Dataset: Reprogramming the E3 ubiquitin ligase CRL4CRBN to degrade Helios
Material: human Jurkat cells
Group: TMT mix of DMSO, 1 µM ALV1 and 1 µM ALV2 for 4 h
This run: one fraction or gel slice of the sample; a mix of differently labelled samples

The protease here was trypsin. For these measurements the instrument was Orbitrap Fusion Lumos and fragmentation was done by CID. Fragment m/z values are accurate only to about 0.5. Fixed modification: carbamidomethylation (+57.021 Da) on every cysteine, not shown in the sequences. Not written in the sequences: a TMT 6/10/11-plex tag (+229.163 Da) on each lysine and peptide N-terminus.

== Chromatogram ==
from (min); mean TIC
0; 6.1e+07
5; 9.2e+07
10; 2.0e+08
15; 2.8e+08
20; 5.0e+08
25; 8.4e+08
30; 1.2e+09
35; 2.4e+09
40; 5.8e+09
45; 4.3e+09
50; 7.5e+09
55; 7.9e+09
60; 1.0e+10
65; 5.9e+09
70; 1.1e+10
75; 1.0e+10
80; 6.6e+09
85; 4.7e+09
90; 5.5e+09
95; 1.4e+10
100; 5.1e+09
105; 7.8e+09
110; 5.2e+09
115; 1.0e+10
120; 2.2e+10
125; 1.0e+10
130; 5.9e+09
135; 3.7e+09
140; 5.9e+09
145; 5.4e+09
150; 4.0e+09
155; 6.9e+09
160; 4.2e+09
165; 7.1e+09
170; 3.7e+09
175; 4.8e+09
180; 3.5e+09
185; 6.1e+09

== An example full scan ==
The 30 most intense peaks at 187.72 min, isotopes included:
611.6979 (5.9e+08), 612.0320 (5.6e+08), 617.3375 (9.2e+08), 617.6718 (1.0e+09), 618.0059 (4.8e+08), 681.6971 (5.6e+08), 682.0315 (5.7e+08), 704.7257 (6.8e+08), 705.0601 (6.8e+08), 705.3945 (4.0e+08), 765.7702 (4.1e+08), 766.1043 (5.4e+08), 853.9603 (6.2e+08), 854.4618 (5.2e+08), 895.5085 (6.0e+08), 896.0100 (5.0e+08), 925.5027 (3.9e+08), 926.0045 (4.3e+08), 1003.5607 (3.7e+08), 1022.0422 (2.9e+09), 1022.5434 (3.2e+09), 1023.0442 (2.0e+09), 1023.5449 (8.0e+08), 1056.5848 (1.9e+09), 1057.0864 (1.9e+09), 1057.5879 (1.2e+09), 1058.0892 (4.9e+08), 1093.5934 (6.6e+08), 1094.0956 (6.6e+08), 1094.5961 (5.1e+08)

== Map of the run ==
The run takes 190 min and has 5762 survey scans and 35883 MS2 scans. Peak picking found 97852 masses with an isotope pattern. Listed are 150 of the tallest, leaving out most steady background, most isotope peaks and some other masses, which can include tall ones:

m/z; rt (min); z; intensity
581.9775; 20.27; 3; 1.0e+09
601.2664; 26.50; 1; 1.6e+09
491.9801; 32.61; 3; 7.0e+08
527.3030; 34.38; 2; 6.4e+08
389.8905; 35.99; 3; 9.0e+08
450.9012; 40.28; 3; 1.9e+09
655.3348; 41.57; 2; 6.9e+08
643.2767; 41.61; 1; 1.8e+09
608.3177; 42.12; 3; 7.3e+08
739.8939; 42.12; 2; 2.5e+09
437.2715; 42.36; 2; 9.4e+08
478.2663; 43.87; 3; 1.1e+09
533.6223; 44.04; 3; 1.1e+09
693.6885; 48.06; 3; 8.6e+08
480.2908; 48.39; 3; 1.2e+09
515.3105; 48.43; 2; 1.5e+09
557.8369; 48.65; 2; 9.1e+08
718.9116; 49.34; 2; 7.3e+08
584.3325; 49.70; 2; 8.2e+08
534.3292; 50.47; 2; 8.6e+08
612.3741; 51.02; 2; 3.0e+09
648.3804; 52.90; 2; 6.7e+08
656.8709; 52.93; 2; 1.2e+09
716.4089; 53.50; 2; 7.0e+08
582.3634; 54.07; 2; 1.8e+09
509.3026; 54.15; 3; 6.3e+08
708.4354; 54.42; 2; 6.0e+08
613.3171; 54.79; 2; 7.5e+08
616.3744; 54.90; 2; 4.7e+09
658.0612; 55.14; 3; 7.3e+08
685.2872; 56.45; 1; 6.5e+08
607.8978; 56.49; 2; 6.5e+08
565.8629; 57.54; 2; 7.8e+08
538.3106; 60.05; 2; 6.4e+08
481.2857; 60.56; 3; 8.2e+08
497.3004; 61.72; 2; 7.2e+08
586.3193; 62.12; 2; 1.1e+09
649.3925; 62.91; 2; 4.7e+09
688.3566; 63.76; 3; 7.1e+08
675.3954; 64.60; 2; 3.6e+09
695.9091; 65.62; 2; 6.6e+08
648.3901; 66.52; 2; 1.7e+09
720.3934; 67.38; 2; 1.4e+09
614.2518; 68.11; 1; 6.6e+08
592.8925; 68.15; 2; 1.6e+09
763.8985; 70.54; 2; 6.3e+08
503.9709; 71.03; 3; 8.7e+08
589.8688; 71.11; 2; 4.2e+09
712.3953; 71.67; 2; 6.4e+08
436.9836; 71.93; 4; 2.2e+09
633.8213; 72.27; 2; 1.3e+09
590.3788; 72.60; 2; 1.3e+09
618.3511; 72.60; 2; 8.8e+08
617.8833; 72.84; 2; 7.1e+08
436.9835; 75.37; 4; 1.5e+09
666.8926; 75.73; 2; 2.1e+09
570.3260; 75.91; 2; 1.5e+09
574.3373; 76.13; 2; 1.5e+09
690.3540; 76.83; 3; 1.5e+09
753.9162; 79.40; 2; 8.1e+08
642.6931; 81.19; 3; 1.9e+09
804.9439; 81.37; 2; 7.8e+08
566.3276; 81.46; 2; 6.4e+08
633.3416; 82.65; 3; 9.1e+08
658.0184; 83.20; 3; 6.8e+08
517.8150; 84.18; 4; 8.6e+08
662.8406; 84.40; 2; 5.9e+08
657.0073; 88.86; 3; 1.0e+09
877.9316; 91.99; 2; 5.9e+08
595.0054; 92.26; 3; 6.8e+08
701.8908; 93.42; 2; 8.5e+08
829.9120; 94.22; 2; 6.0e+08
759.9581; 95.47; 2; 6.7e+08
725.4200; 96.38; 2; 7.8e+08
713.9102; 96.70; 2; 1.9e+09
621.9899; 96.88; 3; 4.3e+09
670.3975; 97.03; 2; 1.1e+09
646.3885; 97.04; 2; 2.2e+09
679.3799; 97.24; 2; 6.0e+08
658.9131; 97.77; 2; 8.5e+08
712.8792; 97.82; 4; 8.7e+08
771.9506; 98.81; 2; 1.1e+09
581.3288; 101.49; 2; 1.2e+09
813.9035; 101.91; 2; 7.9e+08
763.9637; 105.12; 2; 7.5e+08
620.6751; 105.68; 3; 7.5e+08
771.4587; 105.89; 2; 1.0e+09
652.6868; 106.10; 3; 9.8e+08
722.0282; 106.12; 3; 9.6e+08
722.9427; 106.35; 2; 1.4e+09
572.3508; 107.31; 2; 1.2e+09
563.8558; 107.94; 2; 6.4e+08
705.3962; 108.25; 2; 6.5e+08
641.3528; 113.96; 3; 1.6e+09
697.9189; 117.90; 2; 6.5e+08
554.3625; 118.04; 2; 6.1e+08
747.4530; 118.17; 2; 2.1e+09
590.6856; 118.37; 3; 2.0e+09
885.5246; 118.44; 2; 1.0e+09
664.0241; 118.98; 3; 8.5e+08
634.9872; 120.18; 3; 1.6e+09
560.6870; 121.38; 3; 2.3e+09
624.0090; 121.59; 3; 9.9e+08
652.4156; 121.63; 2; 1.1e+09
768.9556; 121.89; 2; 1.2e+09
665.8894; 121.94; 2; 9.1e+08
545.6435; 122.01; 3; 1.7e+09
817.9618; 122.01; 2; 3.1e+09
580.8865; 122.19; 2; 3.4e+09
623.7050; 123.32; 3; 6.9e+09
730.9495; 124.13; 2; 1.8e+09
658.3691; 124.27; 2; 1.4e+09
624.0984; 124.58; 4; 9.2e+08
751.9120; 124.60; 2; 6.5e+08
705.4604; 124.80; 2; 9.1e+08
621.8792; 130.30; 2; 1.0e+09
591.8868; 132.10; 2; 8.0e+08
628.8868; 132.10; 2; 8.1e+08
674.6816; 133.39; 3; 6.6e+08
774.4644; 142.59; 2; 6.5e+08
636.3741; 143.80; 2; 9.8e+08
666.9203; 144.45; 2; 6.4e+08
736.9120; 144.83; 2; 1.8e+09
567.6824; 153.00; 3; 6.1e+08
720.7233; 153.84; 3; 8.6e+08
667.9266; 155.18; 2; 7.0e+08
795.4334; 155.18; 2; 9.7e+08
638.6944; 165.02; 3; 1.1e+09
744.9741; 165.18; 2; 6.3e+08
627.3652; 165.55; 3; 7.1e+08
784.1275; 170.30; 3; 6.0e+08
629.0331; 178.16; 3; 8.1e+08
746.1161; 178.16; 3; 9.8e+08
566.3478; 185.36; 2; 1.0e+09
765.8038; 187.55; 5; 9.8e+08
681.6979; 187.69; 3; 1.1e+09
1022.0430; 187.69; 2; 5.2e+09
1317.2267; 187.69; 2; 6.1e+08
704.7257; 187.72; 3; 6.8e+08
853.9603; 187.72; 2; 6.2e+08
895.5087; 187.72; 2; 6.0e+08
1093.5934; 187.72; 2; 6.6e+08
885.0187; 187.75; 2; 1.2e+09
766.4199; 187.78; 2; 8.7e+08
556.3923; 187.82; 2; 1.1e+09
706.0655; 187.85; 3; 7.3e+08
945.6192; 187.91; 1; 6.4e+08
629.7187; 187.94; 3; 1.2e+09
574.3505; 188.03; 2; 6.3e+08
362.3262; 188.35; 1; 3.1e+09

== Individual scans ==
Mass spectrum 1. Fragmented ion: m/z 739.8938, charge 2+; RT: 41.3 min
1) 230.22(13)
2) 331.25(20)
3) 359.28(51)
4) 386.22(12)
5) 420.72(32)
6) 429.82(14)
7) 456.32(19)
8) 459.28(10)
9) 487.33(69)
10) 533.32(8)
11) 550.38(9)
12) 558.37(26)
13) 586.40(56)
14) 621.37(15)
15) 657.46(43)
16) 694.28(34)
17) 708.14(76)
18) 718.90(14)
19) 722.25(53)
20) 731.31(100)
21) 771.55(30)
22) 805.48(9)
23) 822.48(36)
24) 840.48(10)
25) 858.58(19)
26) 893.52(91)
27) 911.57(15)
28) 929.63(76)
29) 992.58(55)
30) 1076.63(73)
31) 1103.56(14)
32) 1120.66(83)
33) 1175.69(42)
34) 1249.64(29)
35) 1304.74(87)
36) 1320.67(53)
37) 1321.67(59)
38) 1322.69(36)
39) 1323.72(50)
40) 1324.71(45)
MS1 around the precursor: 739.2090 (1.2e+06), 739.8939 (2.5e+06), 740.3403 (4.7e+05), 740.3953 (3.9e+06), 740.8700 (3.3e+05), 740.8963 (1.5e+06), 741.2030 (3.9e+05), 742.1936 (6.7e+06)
Peak assignments: a1 331.25, b1 359.28, y3-NH3 386.22, a2 459.28, b2 487.33, y4-NH3 533.32, y4 550.38, a3 558.37, b3 586.40, y5 621.37, b4 657.46, precursor-H2O^2+ 731.31, b5 771.55, y7-NH3 805.48, y7 822.48, b6-H2O 840.48, b6 858.58, y8 893.52, b7-H2O 911.57, b7 929.63, y9 992.58, b8 1076.63, y10-NH3 1103.56, y10 1120.66, b9 1175.69, b10 1304.74
What it could be:
1. EQVANSAFVER | 99%
Source protein: Heat shock protein HSP 90-beta (HSP90AB1, P08238) (or a close relative)

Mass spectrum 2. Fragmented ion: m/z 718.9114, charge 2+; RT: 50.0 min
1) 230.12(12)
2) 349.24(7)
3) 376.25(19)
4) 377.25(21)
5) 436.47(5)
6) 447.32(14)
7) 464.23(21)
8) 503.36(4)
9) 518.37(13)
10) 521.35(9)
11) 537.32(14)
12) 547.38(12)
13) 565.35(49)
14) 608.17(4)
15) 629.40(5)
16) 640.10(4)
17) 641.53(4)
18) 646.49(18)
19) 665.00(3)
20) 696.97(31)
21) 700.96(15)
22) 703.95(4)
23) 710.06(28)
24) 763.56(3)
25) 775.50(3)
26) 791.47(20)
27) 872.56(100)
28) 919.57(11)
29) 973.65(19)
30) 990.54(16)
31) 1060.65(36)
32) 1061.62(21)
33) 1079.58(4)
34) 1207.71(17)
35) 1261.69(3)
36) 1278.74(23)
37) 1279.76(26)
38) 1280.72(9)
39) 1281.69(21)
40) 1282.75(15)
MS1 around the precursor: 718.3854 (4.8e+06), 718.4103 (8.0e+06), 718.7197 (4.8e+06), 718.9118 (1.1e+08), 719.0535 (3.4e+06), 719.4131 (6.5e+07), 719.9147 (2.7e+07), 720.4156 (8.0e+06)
Peak assignments: a1 349.24, y1 376.25, b1 377.25, a2 436.47, y2 447.32, b2 464.23, y3 518.37, a3 537.32, b3-H2O 547.38, b3 565.35, y4-NH3 629.40, y4 646.49, precursor-H2O^2+ 710.06, a5 763.56, y5 775.50, b5 791.47, y6 872.56, b6 919.57, y7 973.65, b7 990.54, y8 1060.65, b8 1061.62
What it could be:
1. FSTPEQAAK | 99%
Source protein: Heterogeneous nuclear ribonucleoprotein L (HNRNPL, P14866)

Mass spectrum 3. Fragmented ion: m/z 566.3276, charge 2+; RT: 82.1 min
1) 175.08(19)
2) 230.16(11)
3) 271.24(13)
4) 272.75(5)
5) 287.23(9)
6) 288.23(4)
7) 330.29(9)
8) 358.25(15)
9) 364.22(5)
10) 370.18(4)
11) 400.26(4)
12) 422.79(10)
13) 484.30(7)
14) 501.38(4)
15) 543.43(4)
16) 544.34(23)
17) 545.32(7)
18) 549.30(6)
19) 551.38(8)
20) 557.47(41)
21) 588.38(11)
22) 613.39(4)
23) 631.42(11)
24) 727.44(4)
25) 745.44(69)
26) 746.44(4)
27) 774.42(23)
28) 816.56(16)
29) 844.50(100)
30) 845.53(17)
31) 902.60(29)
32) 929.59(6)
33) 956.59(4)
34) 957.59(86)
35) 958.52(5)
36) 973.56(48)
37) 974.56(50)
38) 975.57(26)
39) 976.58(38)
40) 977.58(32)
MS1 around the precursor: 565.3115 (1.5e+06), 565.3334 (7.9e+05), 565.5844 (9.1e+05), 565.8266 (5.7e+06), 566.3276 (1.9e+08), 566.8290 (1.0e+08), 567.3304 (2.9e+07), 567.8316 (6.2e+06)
Peak assignments: y1 175.08, y2-NH3 271.24, b1 287.23, y2 288.23, a2 330.29, b2 358.25, y3-NH3 370.18, y4-NH3 484.30, y4 501.38, b3 544.34, b3 isotope 545.32, precursor-H2O^2+ 557.47, y5 588.38, b4-H2O 613.39, b4 631.42, b5-H2O 727.44, b5 745.44, b5 isotope 746.44, y6 774.42, b6 844.50, y7 845.53, a7 929.59, b7 957.59, b7 isotope 958.52
What it could be:
1. GAWSNVLR | 99%
Source protein: ADP/ATP translocase 2 (SLC25A5, P05141) (or a close relative)

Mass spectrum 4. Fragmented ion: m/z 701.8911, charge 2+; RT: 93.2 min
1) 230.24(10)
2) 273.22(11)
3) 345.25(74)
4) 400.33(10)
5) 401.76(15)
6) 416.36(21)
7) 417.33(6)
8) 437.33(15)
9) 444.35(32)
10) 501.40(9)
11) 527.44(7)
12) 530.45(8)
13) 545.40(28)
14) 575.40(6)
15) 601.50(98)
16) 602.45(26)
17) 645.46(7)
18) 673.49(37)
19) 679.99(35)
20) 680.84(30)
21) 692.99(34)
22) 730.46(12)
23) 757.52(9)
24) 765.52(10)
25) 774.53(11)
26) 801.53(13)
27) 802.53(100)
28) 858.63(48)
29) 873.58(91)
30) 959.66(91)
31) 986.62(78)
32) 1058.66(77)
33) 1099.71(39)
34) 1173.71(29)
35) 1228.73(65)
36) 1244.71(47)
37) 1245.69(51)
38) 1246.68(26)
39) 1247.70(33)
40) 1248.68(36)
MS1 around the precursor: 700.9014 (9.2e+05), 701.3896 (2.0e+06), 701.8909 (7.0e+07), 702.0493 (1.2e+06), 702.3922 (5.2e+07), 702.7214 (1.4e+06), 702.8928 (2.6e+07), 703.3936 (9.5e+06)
Peak assignments: b1 345.25, y3-NH3 400.33, a2 416.36, y3 417.33, b2 444.35, b3-H2O 527.44, y4 530.45, b3 545.40, y5 601.50, b4 602.45, a5 645.46, b5 673.49, precursor-H2O^2+ 692.99, y6 730.46, a6 774.53, y7 801.53, b6 802.53, y8 858.63, b7 873.58, y9 959.66, b8 986.62, y10 1058.66, b9 1099.71, b10 1228.73
What it could be:
1. DVTGAEALLER | 99%
Source protein: Spectrin alpha chain, non-erythrocytic 1 (SPTAN1, Q13813)

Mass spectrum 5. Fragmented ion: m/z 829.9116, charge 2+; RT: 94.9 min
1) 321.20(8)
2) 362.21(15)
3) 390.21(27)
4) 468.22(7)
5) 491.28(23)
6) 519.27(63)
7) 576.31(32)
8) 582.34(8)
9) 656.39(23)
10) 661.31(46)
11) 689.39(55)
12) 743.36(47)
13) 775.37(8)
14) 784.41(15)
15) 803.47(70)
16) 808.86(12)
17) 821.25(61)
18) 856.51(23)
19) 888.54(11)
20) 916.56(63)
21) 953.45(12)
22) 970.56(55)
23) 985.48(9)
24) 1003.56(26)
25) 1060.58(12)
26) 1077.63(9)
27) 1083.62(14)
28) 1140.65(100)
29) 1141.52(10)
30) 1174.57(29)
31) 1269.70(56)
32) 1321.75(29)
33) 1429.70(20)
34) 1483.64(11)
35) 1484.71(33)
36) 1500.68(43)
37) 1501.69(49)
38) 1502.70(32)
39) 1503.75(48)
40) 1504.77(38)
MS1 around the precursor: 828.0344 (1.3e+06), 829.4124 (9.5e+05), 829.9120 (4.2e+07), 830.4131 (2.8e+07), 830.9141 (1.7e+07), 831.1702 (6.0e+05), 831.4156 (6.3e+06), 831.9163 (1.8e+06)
Peak assignments: y2-NH3 321.20, a1 362.21, b1 390.21, y3-NH3 468.22, a2 491.28, b2 519.27, b3 576.31, y4-NH3 582.34, y5 656.39, b4 689.39, y6 743.36, a5 775.37, b5 803.47, precursor-H2O^2+ 821.25, y7 856.51, a6 888.54, b6 916.56, y8-NH3 953.45, y8 970.56, b7-H2O 985.48, b7 1003.56, b8 1060.58, y9 1083.62, y10 1140.65, y10 isotope 1141.52, b9 1174.57, y11 1269.70, b10 1321.75, b11 1484.71
What it could be:
1. CEGINISGNFYR | 99%
Source protein: Large ribosomal subunit protein uL13 (RPL13A, P40429)

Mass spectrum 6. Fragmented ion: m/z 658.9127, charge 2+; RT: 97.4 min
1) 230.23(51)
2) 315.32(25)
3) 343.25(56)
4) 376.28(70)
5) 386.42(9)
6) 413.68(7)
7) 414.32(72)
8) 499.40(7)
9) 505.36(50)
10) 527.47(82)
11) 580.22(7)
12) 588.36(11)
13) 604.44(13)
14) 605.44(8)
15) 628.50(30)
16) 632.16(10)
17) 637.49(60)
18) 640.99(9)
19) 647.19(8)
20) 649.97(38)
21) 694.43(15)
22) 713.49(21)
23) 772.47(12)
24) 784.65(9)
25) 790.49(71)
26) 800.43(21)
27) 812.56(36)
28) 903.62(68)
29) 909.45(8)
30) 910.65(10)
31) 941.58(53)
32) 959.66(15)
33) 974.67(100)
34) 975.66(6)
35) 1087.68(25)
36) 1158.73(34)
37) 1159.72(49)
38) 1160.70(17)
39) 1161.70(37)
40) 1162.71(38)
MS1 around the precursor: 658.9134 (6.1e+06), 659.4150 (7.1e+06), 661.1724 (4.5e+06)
Peak assignments: a1 315.32, b1 343.25, y1 376.28, a2 386.42, b2 414.32, a3 499.40, y2 505.36, b3 527.47, y3 604.44, a4 628.50, precursor-H2O^2+ 649.97, b5 713.49, y5-H2O 772.47, y5 790.49, b6 812.56, y6 903.62, b7 941.58, y7 974.67, y7 isotope 975.66
What it could be:
1. LALEGVEK | 99%
Source protein: Microtubule-associated protein RP/EB family member 2 (MAPRE2, Q15555)

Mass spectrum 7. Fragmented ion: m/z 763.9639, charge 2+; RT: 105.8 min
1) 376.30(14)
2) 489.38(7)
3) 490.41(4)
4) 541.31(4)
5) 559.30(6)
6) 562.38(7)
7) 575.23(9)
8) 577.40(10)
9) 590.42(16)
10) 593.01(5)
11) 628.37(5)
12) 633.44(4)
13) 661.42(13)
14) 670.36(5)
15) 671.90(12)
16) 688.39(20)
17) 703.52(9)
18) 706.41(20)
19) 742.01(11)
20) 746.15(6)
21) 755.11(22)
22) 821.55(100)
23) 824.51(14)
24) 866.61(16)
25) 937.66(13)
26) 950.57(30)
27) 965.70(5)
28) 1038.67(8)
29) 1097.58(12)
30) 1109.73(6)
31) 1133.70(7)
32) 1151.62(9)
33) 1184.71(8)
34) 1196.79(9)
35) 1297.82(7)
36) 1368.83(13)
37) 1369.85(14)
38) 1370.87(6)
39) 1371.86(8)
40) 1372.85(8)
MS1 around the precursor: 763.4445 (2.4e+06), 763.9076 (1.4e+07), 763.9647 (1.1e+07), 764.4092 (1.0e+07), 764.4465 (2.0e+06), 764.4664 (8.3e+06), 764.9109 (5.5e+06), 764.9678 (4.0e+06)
Peak assignments: y1 376.30, y2 489.38, b4 562.38, y3 590.42, a5 633.44, b5 661.42, y4 703.52, precursor-H2O^2+ 755.11, b6 824.51, y5 866.61, b7 937.66, y6 965.70, b8 1038.67, y8 1109.73, b9-H2O 1133.70, b9 1151.62, y9 1196.79
What it could be:
1. TSGSVYITLK | 99%
Source protein: Signal recognition particle 14 kDa protein (SRP14, P37108)

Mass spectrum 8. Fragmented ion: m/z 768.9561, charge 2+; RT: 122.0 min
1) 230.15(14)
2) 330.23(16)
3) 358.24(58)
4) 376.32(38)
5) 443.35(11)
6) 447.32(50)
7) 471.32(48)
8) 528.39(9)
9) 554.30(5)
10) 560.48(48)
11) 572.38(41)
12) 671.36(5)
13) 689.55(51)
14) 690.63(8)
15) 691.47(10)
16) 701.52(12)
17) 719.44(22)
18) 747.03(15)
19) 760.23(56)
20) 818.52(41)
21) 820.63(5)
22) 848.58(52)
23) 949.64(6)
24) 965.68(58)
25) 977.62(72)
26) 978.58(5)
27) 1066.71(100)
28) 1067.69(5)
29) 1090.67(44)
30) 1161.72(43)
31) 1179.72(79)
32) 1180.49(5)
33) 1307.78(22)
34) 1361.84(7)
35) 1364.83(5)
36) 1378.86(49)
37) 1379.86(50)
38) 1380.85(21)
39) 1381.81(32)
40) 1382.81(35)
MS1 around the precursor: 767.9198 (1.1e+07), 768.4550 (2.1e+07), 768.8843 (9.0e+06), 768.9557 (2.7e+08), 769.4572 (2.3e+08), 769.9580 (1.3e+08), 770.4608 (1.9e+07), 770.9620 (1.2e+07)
Peak assignments: a1 330.23, b1 358.24, y1 376.32, a2 443.35, y2 447.32, b2 471.32, b3-H2O 554.30, y3 560.48, b3 572.38, y4-H2O 671.36, y4 689.55, y4 isotope 690.63, a4 691.47, b4-H2O 701.52, b4 719.44, precursor-H2O^2+ 760.23, y5 818.52, a5 820.63, b5 848.58, a6 949.64, y6 965.68, b6 977.62, b6 isotope 978.58, y7 1066.71, y7 isotope 1067.69, b7 1090.67, b8 1161.72, y8 1179.72
What it could be:
1. QLTFEEIAK | 99%
Source protein: 26S proteasome non-ATPase regulatory subunit 13 (PSMD13, Q9UNM6)

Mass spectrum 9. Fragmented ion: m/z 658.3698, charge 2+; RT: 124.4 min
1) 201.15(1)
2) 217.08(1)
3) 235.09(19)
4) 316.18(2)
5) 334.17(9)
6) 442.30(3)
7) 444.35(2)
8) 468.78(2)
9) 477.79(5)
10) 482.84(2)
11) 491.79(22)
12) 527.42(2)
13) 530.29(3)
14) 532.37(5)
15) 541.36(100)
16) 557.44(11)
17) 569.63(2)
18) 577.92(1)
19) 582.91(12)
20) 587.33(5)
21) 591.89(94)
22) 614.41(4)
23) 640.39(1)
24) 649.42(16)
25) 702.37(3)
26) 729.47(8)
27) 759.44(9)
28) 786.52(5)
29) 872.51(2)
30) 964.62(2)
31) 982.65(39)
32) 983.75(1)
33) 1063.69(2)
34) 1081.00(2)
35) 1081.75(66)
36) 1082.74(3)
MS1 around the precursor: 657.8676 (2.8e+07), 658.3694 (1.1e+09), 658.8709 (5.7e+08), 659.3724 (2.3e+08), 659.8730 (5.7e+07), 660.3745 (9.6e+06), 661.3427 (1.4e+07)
Peak assignments: y2-H2O 217.08, y2 235.09, y3-H2O 316.18, y3 334.17, b2 444.35, y5 530.29, b3 557.44, y6 587.33, b4 614.41, precursor-H2O^2+ 649.42, y7 702.37, b5 729.47, y8 759.44, b6 786.52, y9 872.51, b8-H2O 964.62, b8 982.65, b8 isotope 983.75, b9-H2O 1063.69, b9 1081.75, b9 isotope 1082.74
What it could be:
1. TLLGDGPVVTD | 99%
Source protein: Rho GDP-dissociation inhibitor 2 (ARHGDIB, P52566)

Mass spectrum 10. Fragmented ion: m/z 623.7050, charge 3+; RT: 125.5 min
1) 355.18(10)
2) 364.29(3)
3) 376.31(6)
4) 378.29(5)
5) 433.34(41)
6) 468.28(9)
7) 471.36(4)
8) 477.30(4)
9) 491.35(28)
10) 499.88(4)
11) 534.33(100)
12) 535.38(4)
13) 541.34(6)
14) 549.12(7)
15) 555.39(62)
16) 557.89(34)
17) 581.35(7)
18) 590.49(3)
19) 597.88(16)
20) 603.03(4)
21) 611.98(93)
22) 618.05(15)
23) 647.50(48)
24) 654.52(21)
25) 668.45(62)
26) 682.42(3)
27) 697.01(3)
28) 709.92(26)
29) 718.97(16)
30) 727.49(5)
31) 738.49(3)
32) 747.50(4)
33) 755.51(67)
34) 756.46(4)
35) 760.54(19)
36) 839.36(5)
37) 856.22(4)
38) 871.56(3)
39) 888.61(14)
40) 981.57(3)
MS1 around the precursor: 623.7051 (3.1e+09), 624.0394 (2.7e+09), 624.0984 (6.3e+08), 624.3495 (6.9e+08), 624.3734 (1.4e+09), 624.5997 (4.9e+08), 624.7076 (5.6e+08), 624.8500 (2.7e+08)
Peak assignments: y1 376.31, b4^2+ 378.29, y2 433.34, b2 471.36, b6^2+ 491.35, y3 534.33, y3 isotope 535.38, b7^2+ 555.39, y8^2+ 557.89, a3 590.49, b8^2+ 611.98, y4 647.50, b9^2+ 668.45, b10-H2O^2+ 709.92, b10^2+ 718.97, a4 727.49, b4 755.51, y5 760.54, y6-NH3 871.56, y6 888.61, b6 981.57
What it could be:
1. QLFHPEQLITGK | 75%
2. QIFHPEQLITGK | 25%
The I/L forms fit the peaks equally well.
Source protein: Tubulin alpha-1B chain (TUBA1B, P68363) (or a close relative)

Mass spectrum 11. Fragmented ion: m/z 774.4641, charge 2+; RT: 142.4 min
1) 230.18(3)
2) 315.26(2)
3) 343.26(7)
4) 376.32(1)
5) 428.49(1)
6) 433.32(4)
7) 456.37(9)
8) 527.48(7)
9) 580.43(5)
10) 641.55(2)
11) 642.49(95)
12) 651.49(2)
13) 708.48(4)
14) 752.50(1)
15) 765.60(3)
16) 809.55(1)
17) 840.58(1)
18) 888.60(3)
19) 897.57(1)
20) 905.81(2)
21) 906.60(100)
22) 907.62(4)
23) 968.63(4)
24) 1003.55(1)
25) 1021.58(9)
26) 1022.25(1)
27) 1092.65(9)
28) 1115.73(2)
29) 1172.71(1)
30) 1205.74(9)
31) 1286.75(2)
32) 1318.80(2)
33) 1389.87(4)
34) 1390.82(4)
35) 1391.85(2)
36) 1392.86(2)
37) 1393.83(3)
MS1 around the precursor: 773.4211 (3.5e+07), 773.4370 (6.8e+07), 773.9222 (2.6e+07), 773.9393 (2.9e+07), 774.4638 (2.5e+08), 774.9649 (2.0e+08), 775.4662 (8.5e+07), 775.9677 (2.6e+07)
Peak assignments: a1 315.26, b1 343.26, y1 376.32, a2 428.49, y2 433.32, b2 456.37, b3 527.48, y3 580.43, b4 642.49, y4 651.49, y5 708.48, precursor-H2O^2+ 765.60, b6 840.58, y7-H2O 888.60, b7 897.57, y7 906.60, y7 isotope 907.62, b8 968.63, y8-H2O 1003.55, y8 1021.58, y9 1092.65, b9 1115.73, b10 1172.71, y10 1205.74
What it could be:
1. LLADPTGAFGK | 99%
Source protein: Peroxiredoxin-5, mitochondrial (PRDX5, P30044)

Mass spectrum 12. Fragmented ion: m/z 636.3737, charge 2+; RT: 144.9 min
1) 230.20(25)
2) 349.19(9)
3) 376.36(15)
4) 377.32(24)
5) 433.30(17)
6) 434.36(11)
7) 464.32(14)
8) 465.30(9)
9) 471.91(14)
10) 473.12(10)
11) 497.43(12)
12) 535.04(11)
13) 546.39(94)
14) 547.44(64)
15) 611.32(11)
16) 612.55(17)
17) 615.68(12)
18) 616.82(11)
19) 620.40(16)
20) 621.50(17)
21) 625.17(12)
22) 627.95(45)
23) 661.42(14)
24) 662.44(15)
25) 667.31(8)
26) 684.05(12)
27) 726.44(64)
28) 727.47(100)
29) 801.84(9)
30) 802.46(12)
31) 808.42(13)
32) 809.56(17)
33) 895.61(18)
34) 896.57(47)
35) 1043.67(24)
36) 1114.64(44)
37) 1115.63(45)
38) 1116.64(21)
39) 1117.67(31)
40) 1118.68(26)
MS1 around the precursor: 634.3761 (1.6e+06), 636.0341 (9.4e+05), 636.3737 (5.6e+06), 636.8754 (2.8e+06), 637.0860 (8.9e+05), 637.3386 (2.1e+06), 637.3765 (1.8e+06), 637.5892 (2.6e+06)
Peak assignments: a1 349.19, y1 376.36, b1 377.32, y2 433.30, b2 464.32, y3 546.39, b3 611.32, y4 661.42, b4 726.44, y5 808.42, y6 895.61, b6 896.57
What it could be:
1. FSFDLGK | 99%
Source protein: Peptidyl-prolyl cis-trans isomerase FKBP4 (FKBP4, Q02790)

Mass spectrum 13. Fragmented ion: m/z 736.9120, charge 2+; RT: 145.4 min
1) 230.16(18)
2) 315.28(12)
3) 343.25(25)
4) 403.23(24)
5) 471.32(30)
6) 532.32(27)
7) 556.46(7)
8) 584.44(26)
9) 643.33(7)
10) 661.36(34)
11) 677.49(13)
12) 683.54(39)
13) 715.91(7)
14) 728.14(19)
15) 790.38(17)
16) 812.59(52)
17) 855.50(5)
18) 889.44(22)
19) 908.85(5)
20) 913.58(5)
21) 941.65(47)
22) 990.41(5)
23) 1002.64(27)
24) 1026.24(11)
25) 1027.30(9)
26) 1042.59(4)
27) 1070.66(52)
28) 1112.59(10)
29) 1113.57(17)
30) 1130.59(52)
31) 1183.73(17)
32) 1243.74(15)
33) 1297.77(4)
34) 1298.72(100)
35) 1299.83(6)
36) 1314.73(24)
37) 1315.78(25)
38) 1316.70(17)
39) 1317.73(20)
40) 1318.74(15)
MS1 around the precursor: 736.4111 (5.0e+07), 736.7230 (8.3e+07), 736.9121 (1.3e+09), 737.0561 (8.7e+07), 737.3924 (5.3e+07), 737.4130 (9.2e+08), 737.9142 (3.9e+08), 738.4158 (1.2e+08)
Peak assignments: a1 315.28, b1 343.25, y3 403.23, b2 471.32, y4 532.32, a3 556.46, b3 584.44, y5-H2O 643.33, y5 661.36, b4 683.54, precursor-H2O^2+ 728.14, y6 790.38, b5 812.59, y7 889.44, a6 913.58, b6 941.65, y8 1002.64, a7 1042.59, b7 1070.66, y9-H2O 1112.59, y9-NH3 1113.57, y9 1130.59, b8 1183.73, b9 1298.72, b9 isotope 1299.83
What it could be:
1. IQLVEEELDR | 99%
Source protein: Tropomyosin alpha-4 chain (TPM4, P67936) (or a close relative)

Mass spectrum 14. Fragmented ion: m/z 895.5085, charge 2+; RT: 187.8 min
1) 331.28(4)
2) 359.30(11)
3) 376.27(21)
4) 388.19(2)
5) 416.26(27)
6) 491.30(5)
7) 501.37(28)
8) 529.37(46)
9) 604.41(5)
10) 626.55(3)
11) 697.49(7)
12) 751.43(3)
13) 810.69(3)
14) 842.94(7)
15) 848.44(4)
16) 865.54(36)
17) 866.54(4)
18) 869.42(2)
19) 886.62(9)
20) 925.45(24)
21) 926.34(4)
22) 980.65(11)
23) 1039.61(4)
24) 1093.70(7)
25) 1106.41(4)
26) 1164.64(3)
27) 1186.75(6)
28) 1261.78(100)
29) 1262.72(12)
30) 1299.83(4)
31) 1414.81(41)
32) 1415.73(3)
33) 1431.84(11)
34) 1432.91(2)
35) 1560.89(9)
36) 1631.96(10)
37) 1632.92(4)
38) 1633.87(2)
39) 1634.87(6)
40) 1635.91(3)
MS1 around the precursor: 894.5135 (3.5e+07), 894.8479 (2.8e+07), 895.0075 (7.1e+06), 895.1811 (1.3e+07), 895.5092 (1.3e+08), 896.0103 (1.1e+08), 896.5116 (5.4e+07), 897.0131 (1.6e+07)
Peak assignments: a1 331.28, b1 359.30, y1 376.27, a2 388.19, b2 416.26, y2 491.30, a3 501.37, b3 529.37, y3 604.41, b4 626.55, b5 697.49, y4 751.43, b6 810.69, y5-NH3 848.44, y5 865.54, y5 isotope 866.54, precursor-H2O^2+ 886.62, b7 925.45, b7 isotope 926.34, y6 980.65, b8 1039.61, y7 1093.70, y8 1164.64, b9 1186.75, y9 1261.78, y9 isotope 1262.72, b10 1299.83, b11 1414.81, b11 isotope 1415.73, y11 1431.84, y11 isotope 1432.91
What it could be:
1. EGIPALDNFLDK | 99%
Source protein: Elongation factor 2 (EEF2, P13639)

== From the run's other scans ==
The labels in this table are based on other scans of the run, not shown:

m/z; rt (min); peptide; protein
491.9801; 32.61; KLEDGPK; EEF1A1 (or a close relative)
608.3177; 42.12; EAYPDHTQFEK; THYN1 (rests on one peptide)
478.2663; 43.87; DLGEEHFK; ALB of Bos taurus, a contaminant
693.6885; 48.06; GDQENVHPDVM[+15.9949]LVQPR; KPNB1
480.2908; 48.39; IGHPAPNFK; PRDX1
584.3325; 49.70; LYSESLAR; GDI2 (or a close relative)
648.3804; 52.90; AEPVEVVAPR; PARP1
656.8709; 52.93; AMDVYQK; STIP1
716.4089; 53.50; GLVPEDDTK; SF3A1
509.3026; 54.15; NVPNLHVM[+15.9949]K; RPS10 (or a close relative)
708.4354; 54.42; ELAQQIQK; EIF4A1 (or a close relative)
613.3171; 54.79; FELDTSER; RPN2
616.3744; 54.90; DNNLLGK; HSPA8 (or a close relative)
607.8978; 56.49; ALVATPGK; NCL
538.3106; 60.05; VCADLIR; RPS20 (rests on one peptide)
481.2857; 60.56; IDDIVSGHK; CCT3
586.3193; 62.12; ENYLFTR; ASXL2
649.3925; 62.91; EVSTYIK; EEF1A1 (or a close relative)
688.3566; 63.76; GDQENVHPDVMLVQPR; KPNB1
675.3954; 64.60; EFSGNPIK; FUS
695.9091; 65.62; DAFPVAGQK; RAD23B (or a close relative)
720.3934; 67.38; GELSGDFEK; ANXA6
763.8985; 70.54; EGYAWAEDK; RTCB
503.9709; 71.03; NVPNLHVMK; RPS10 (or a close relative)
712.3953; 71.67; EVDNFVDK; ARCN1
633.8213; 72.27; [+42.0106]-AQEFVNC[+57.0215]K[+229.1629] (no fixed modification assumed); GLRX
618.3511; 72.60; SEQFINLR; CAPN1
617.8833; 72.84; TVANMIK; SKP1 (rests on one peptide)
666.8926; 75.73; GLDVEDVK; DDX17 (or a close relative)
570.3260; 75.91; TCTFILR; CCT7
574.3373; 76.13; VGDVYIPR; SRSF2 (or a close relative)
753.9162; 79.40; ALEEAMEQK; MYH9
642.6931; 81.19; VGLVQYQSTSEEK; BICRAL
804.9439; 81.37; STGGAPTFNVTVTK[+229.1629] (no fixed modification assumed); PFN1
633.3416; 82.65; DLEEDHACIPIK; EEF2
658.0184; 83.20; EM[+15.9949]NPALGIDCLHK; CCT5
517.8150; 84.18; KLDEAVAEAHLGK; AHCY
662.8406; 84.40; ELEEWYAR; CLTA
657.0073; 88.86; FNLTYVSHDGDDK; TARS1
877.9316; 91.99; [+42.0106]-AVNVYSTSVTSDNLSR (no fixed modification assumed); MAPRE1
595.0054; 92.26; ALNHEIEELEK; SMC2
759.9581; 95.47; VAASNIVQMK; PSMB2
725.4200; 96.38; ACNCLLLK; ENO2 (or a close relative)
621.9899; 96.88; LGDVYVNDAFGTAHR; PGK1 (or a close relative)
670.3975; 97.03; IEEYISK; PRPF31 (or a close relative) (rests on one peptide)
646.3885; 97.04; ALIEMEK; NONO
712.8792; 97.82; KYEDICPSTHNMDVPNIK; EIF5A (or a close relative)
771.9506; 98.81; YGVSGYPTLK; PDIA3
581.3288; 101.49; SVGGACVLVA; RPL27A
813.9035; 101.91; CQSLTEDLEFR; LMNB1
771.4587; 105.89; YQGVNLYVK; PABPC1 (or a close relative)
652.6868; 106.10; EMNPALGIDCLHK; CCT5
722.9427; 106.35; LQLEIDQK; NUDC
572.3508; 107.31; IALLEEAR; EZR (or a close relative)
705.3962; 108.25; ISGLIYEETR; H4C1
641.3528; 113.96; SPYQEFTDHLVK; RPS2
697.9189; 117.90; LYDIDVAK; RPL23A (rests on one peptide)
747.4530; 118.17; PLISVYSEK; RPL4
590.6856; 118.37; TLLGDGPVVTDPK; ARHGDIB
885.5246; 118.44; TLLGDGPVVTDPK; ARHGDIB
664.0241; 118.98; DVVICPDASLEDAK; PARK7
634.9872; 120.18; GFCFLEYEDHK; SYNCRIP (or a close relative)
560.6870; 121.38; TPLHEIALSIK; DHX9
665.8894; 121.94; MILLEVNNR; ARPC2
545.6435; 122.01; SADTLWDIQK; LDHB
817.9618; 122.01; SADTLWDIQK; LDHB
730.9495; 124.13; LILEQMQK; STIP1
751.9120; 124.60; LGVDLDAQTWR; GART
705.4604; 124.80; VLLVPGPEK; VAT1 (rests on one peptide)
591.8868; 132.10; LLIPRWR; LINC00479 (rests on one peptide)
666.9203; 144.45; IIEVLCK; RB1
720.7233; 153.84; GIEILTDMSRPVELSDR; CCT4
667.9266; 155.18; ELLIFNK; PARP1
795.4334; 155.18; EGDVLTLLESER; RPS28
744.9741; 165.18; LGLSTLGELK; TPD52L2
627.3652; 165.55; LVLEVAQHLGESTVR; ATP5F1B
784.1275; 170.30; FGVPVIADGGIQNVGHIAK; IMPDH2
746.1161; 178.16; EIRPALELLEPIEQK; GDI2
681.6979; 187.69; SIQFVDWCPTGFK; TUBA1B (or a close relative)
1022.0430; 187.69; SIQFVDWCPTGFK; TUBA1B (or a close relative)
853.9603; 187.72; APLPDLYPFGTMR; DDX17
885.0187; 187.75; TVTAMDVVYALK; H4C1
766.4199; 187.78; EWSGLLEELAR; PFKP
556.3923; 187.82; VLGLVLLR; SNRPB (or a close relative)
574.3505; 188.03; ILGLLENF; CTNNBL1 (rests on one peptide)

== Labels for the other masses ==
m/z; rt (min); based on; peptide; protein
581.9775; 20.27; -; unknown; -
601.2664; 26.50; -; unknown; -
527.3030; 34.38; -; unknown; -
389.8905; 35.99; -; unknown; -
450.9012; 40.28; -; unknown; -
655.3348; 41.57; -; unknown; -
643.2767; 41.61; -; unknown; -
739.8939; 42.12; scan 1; EQVANSAFVER; HSP90AB1 (or a close relative)
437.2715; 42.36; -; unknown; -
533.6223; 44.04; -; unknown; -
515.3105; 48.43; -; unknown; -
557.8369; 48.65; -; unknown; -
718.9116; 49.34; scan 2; FSTPEQAAK; HNRNPL
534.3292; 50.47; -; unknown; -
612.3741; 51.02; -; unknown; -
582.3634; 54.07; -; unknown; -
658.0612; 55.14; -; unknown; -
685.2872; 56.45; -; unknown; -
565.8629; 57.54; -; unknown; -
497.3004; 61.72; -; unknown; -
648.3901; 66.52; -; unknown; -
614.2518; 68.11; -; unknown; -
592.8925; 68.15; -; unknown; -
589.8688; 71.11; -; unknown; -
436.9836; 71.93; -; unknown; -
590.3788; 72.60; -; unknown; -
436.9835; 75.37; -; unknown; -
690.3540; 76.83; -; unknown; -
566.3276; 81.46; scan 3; GAWSNVLR; SLC25A5 (or a close relative)
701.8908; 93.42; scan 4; DVTGAEALLER; SPTAN1
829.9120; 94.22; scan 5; CEGINISGNFYR; RPL13A
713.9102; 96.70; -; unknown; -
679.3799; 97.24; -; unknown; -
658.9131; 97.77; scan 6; LALEGVEK; MAPRE2
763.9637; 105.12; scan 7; TSGSVYITLK; SRP14
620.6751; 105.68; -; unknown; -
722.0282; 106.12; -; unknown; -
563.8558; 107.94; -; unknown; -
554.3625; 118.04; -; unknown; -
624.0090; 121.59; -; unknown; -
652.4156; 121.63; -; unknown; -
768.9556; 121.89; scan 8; QLTFEEIAK; PSMD13
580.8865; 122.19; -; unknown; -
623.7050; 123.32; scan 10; QLFHPEQLITGK (I or L uncertain); TUBA1B (or a close relative)
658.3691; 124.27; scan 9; TLLGDGPVVTD; ARHGDIB
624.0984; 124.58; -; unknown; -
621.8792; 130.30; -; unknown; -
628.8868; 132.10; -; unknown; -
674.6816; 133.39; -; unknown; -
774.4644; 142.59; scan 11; LLADPTGAFGK; PRDX5
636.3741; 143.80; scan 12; FSFDLGK; FKBP4
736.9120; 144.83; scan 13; IQLVEEELDR; TPM4 (or a close relative)
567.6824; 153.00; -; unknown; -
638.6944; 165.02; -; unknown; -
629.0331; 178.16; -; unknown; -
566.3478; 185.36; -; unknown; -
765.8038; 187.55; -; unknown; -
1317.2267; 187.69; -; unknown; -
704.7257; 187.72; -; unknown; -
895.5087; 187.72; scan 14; EGIPALDNFLDK; EEF2
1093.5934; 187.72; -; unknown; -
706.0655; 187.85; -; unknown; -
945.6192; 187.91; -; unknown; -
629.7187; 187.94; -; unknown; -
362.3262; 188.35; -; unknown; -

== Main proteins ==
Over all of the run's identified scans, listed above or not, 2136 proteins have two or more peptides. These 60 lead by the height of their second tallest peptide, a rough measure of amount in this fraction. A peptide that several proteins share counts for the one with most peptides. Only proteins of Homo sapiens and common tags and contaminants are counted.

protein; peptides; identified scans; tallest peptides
Tubulin alpha-1B chain (TUBA1B, P68363) (or a close relative); 17; 47; 6.9e+09 5.2e+09 6.7e+08
Stress-induced-phosphoprotein 1 (STIP1, P31948); 4; 31; 1.8e+09 1.2e+09 4.8e+06
Annexin A6 (ANXA6, P08133); 8; 12; 1.4e+09 1.2e+09 3.5e+08
Rho GDP-dissociation inhibitor 2 (ARHGDIB, P52566); 10; 22; 1.4e+09 1.0e+09 6.2e+07
Tubulin beta chain (TUBB, P07437); 21; 95; 2.5e+09 9.2e+08 1.0e+08
Small ribosomal subunit protein eS10 (RPS10, P46783); 3; 16; 8.8e+08 8.7e+08 7.8e+06
Rab GDP dissociation inhibitor beta (GDI2, P50395); 10; 15; 9.8e+08 8.2e+08 4.4e+08
Elongation factor 1-alpha 1 (EEF1A1, P68104) (or a close relative); 14; 21; 4.7e+09 7.0e+08 3.8e+07
Poly [ADP-ribose] polymerase 1 (PARP1, P09874); 11; 16; 7.0e+08 6.7e+08 4.1e+08
Histone H4 (H4C1, P62805); 3; 18; 1.2e+09 6.5e+08 3.0e+06
Probable ATP-dependent RNA helicase DDX17 (DDX17, Q92841); 13; 35; 2.1e+09 6.2e+08 4.8e+08
Elongation factor 2 (EEF2, P13639); 13; 22; 9.1e+08 6.0e+08 7.9e+07
60 kDa heat shock protein, mitochondrial (HSPD1, P10809); 16; 29; 1.7e+09 5.7e+08 3.7e+08
26S proteasome non-ATPase regulatory subunit 13 (PSMD13, Q9UNM6); 7; 7; 1.2e+09 5.7e+08 7.7e+07
Heat shock protein HSP 90-beta (HSP90AB1, P08238); 32; 73; 2.5e+09 5.5e+08 5.2e+08
T-complex protein 1 subunit delta (CCT4, P50991); 12; 40; 8.6e+08 5.5e+08 1.3e+07
Serine/threonine-protein phosphatase 2A 65 kDa regulatory subunit A alpha isoform (PPP2R1A, P30153); 4; 6; 5.5e+08 5.5e+08 1.5e+06
Myosin-9 (MYH9, P35579); 24; 75; 8.1e+08 5.3e+08 4.7e+08
Phosphoglycerate kinase 1 (PGK1, P00558); 13; 52; 4.3e+09 5.3e+08 7.1e+07
Transketolase (TKT, P29401); 8; 36; 5.4e+08 4.7e+08 8.6e+07
T-complex protein 1 subunit gamma (CCT3, P49368); 12; 27; 8.2e+08 4.6e+08 2.7e+08
T-complex protein 1 subunit alpha (TCP1, P17987); 10; 15; 7.1e+08 4.6e+08 1.2e+08
Tyrosine-protein kinase ZAP-70 (ZAP70, P43403); 7; 8; 4.8e+08 4.6e+08 1.7e+08
Lupus La protein (SSB, P05455); 2; 16; 6.8e+08 4.4e+08
FACT complex subunit SPT16 (SUPT16H, Q9Y5B9); 5; 15; 5.0e+08 4.4e+08 2.7e+08
Parkinson disease protein 7 (PARK7, Q99497); 6; 11; 8.5e+08 4.4e+08 2.8e+07
Spectrin beta chain, non-erythrocytic 1 (SPTBN1, Q01082); 26; 34; 5.1e+08 4.3e+08 2.7e+08
Splicing factor 3A subunit 1 (SF3A1, Q15459); 8; 12; 7.0e+08 4.0e+08 1.9e+07
26S proteasome non-ATPase regulatory subunit 6 (PSMD6, Q15008); 7; 9; 5.9e+08 3.8e+08 4.8e+07
Small ribosomal subunit protein uS2 (RPSA, P08865) (or a close relative); 6; 23; 4.5e+08 3.7e+08 4.8e+07
Threonine--tRNA ligase 1, cytoplasmic (TARS1, P26639); 10; 22; 1.0e+09 3.7e+08 1.4e+08
Plastin-2 (LCP1, P13796); 20; 30; 5.5e+08 3.6e+08 5.5e+07
Clathrin heavy chain 1 (CLTC, Q00610); 9; 13; 5.4e+08 3.6e+08 1.6e+07
Heat shock protein HSP 90-alpha (HSP90AA1, P07900); 12; 27; 4.4e+08 3.5e+08 5.0e+07
Probable ATP-dependent RNA helicase DDX6 (DDX6, P26196); 7; 10; 3.5e+08 3.5e+08 8.2e+06
RNA-splicing ligase RtcB homolog (RTCB, Q9Y3I0); 7; 9; 6.3e+08 3.3e+08 7.1e+06
Transferrin receptor protein 1 (TFRC, P02786); 5; 9; 4.1e+08 3.3e+08 9.6e+06
Filamin-A (FLNA, P21333); 18; 27; 3.5e+08 3.0e+08 1.6e+08
Matrin-3 (MATR3, P43243); 10; 16; 4.2e+08 3.0e+08 2.0e+08
Pre-mRNA-processing-splicing factor 8 (PRPF8, Q6P2Q9); 13; 15; 4.8e+08 2.9e+08 2.3e+08
Sorcin (SRI, P30626); 5; 13; 5.3e+08 2.9e+08 9.0e+07
T-complex protein 1 subunit eta (CCT7, Q99832); 5; 6; 1.5e+09 2.9e+08 2.0e+08
Interleukin enhancer-binding factor 3 (ILF3, Q12906); 16; 28; 3.8e+08 2.8e+08 7.5e+07
F-actin-capping protein subunit alpha-1 (CAPZA1, P52907); 4; 8; 2.9e+09 2.8e+08 2.6e+06
Large ribosomal subunit protein uL11 (RPL12, P30050); 5; 7; 3.7e+08 2.7e+08 9.6e+06
Exportin-2 (CSE1L, P55060); 4; 6; 5.3e+08 2.7e+08 9.2e+06
Alpha-2-HS-glycoprotein (AHSG, P12763, Bos taurus), a common contaminant; 3; 3; 2.8e+08 2.7e+08 2.3e+06
Peptidyl-prolyl cis-trans isomerase FKBP4 (FKBP4, Q02790); 5; 21; 9.8e+08 2.6e+08 2.5e+08
Large ribosomal subunit protein uL13 (RPL13A, P40429); 4; 8; 6.0e+08 2.6e+08 7.3e+06
Pyruvate kinase PKM (PKM, P14618); 19; 37; 5.3e+08 2.5e+08 1.1e+08
Structural maintenance of chromosomes protein 2 (SMC2, O95347); 10; 14; 6.8e+08 2.5e+08 1.7e+08
Talin-1 (TLN1, Q9Y490); 17; 25; 2.6e+08 2.4e+08 2.0e+08
ATP-dependent 6-phosphofructokinase, platelet type (PFKP, Q01813); 7; 11; 8.7e+08 2.4e+08 1.8e+08
Aspartate--tRNA ligase, cytoplasmic (DARS1, P14868); 7; 8; 5.0e+08 2.4e+08 5.7e+06
Trifunctional purine biosynthetic protein adenosine-3 (GART, P22102); 12; 20; 6.5e+08 2.3e+08 5.8e+07
U5 small nuclear ribonucleoprotein 200 kDa helicase (SNRNP200, O75643); 12; 16; 2.9e+08 2.3e+08 2.2e+08
S-adenosylmethionine synthase isoform type-2 (MAT2A, P31153); 8; 16; 3.0e+08 2.3e+08 8.3e+07
Glutamate dehydrogenase 1, mitochondrial (GLUD1, P00367) (or a close relative); 3; 7; 3.1e+08 2.3e+08 4.7e+06
Multifunctional protein CAD (CAD, P27708); 18; 33; 5.6e+08 2.2e+08 1.9e+08
DNA replication licensing factor MCM3 (MCM3, P25205); 6; 24; 3.9e+08 2.2e+08 1.1e+08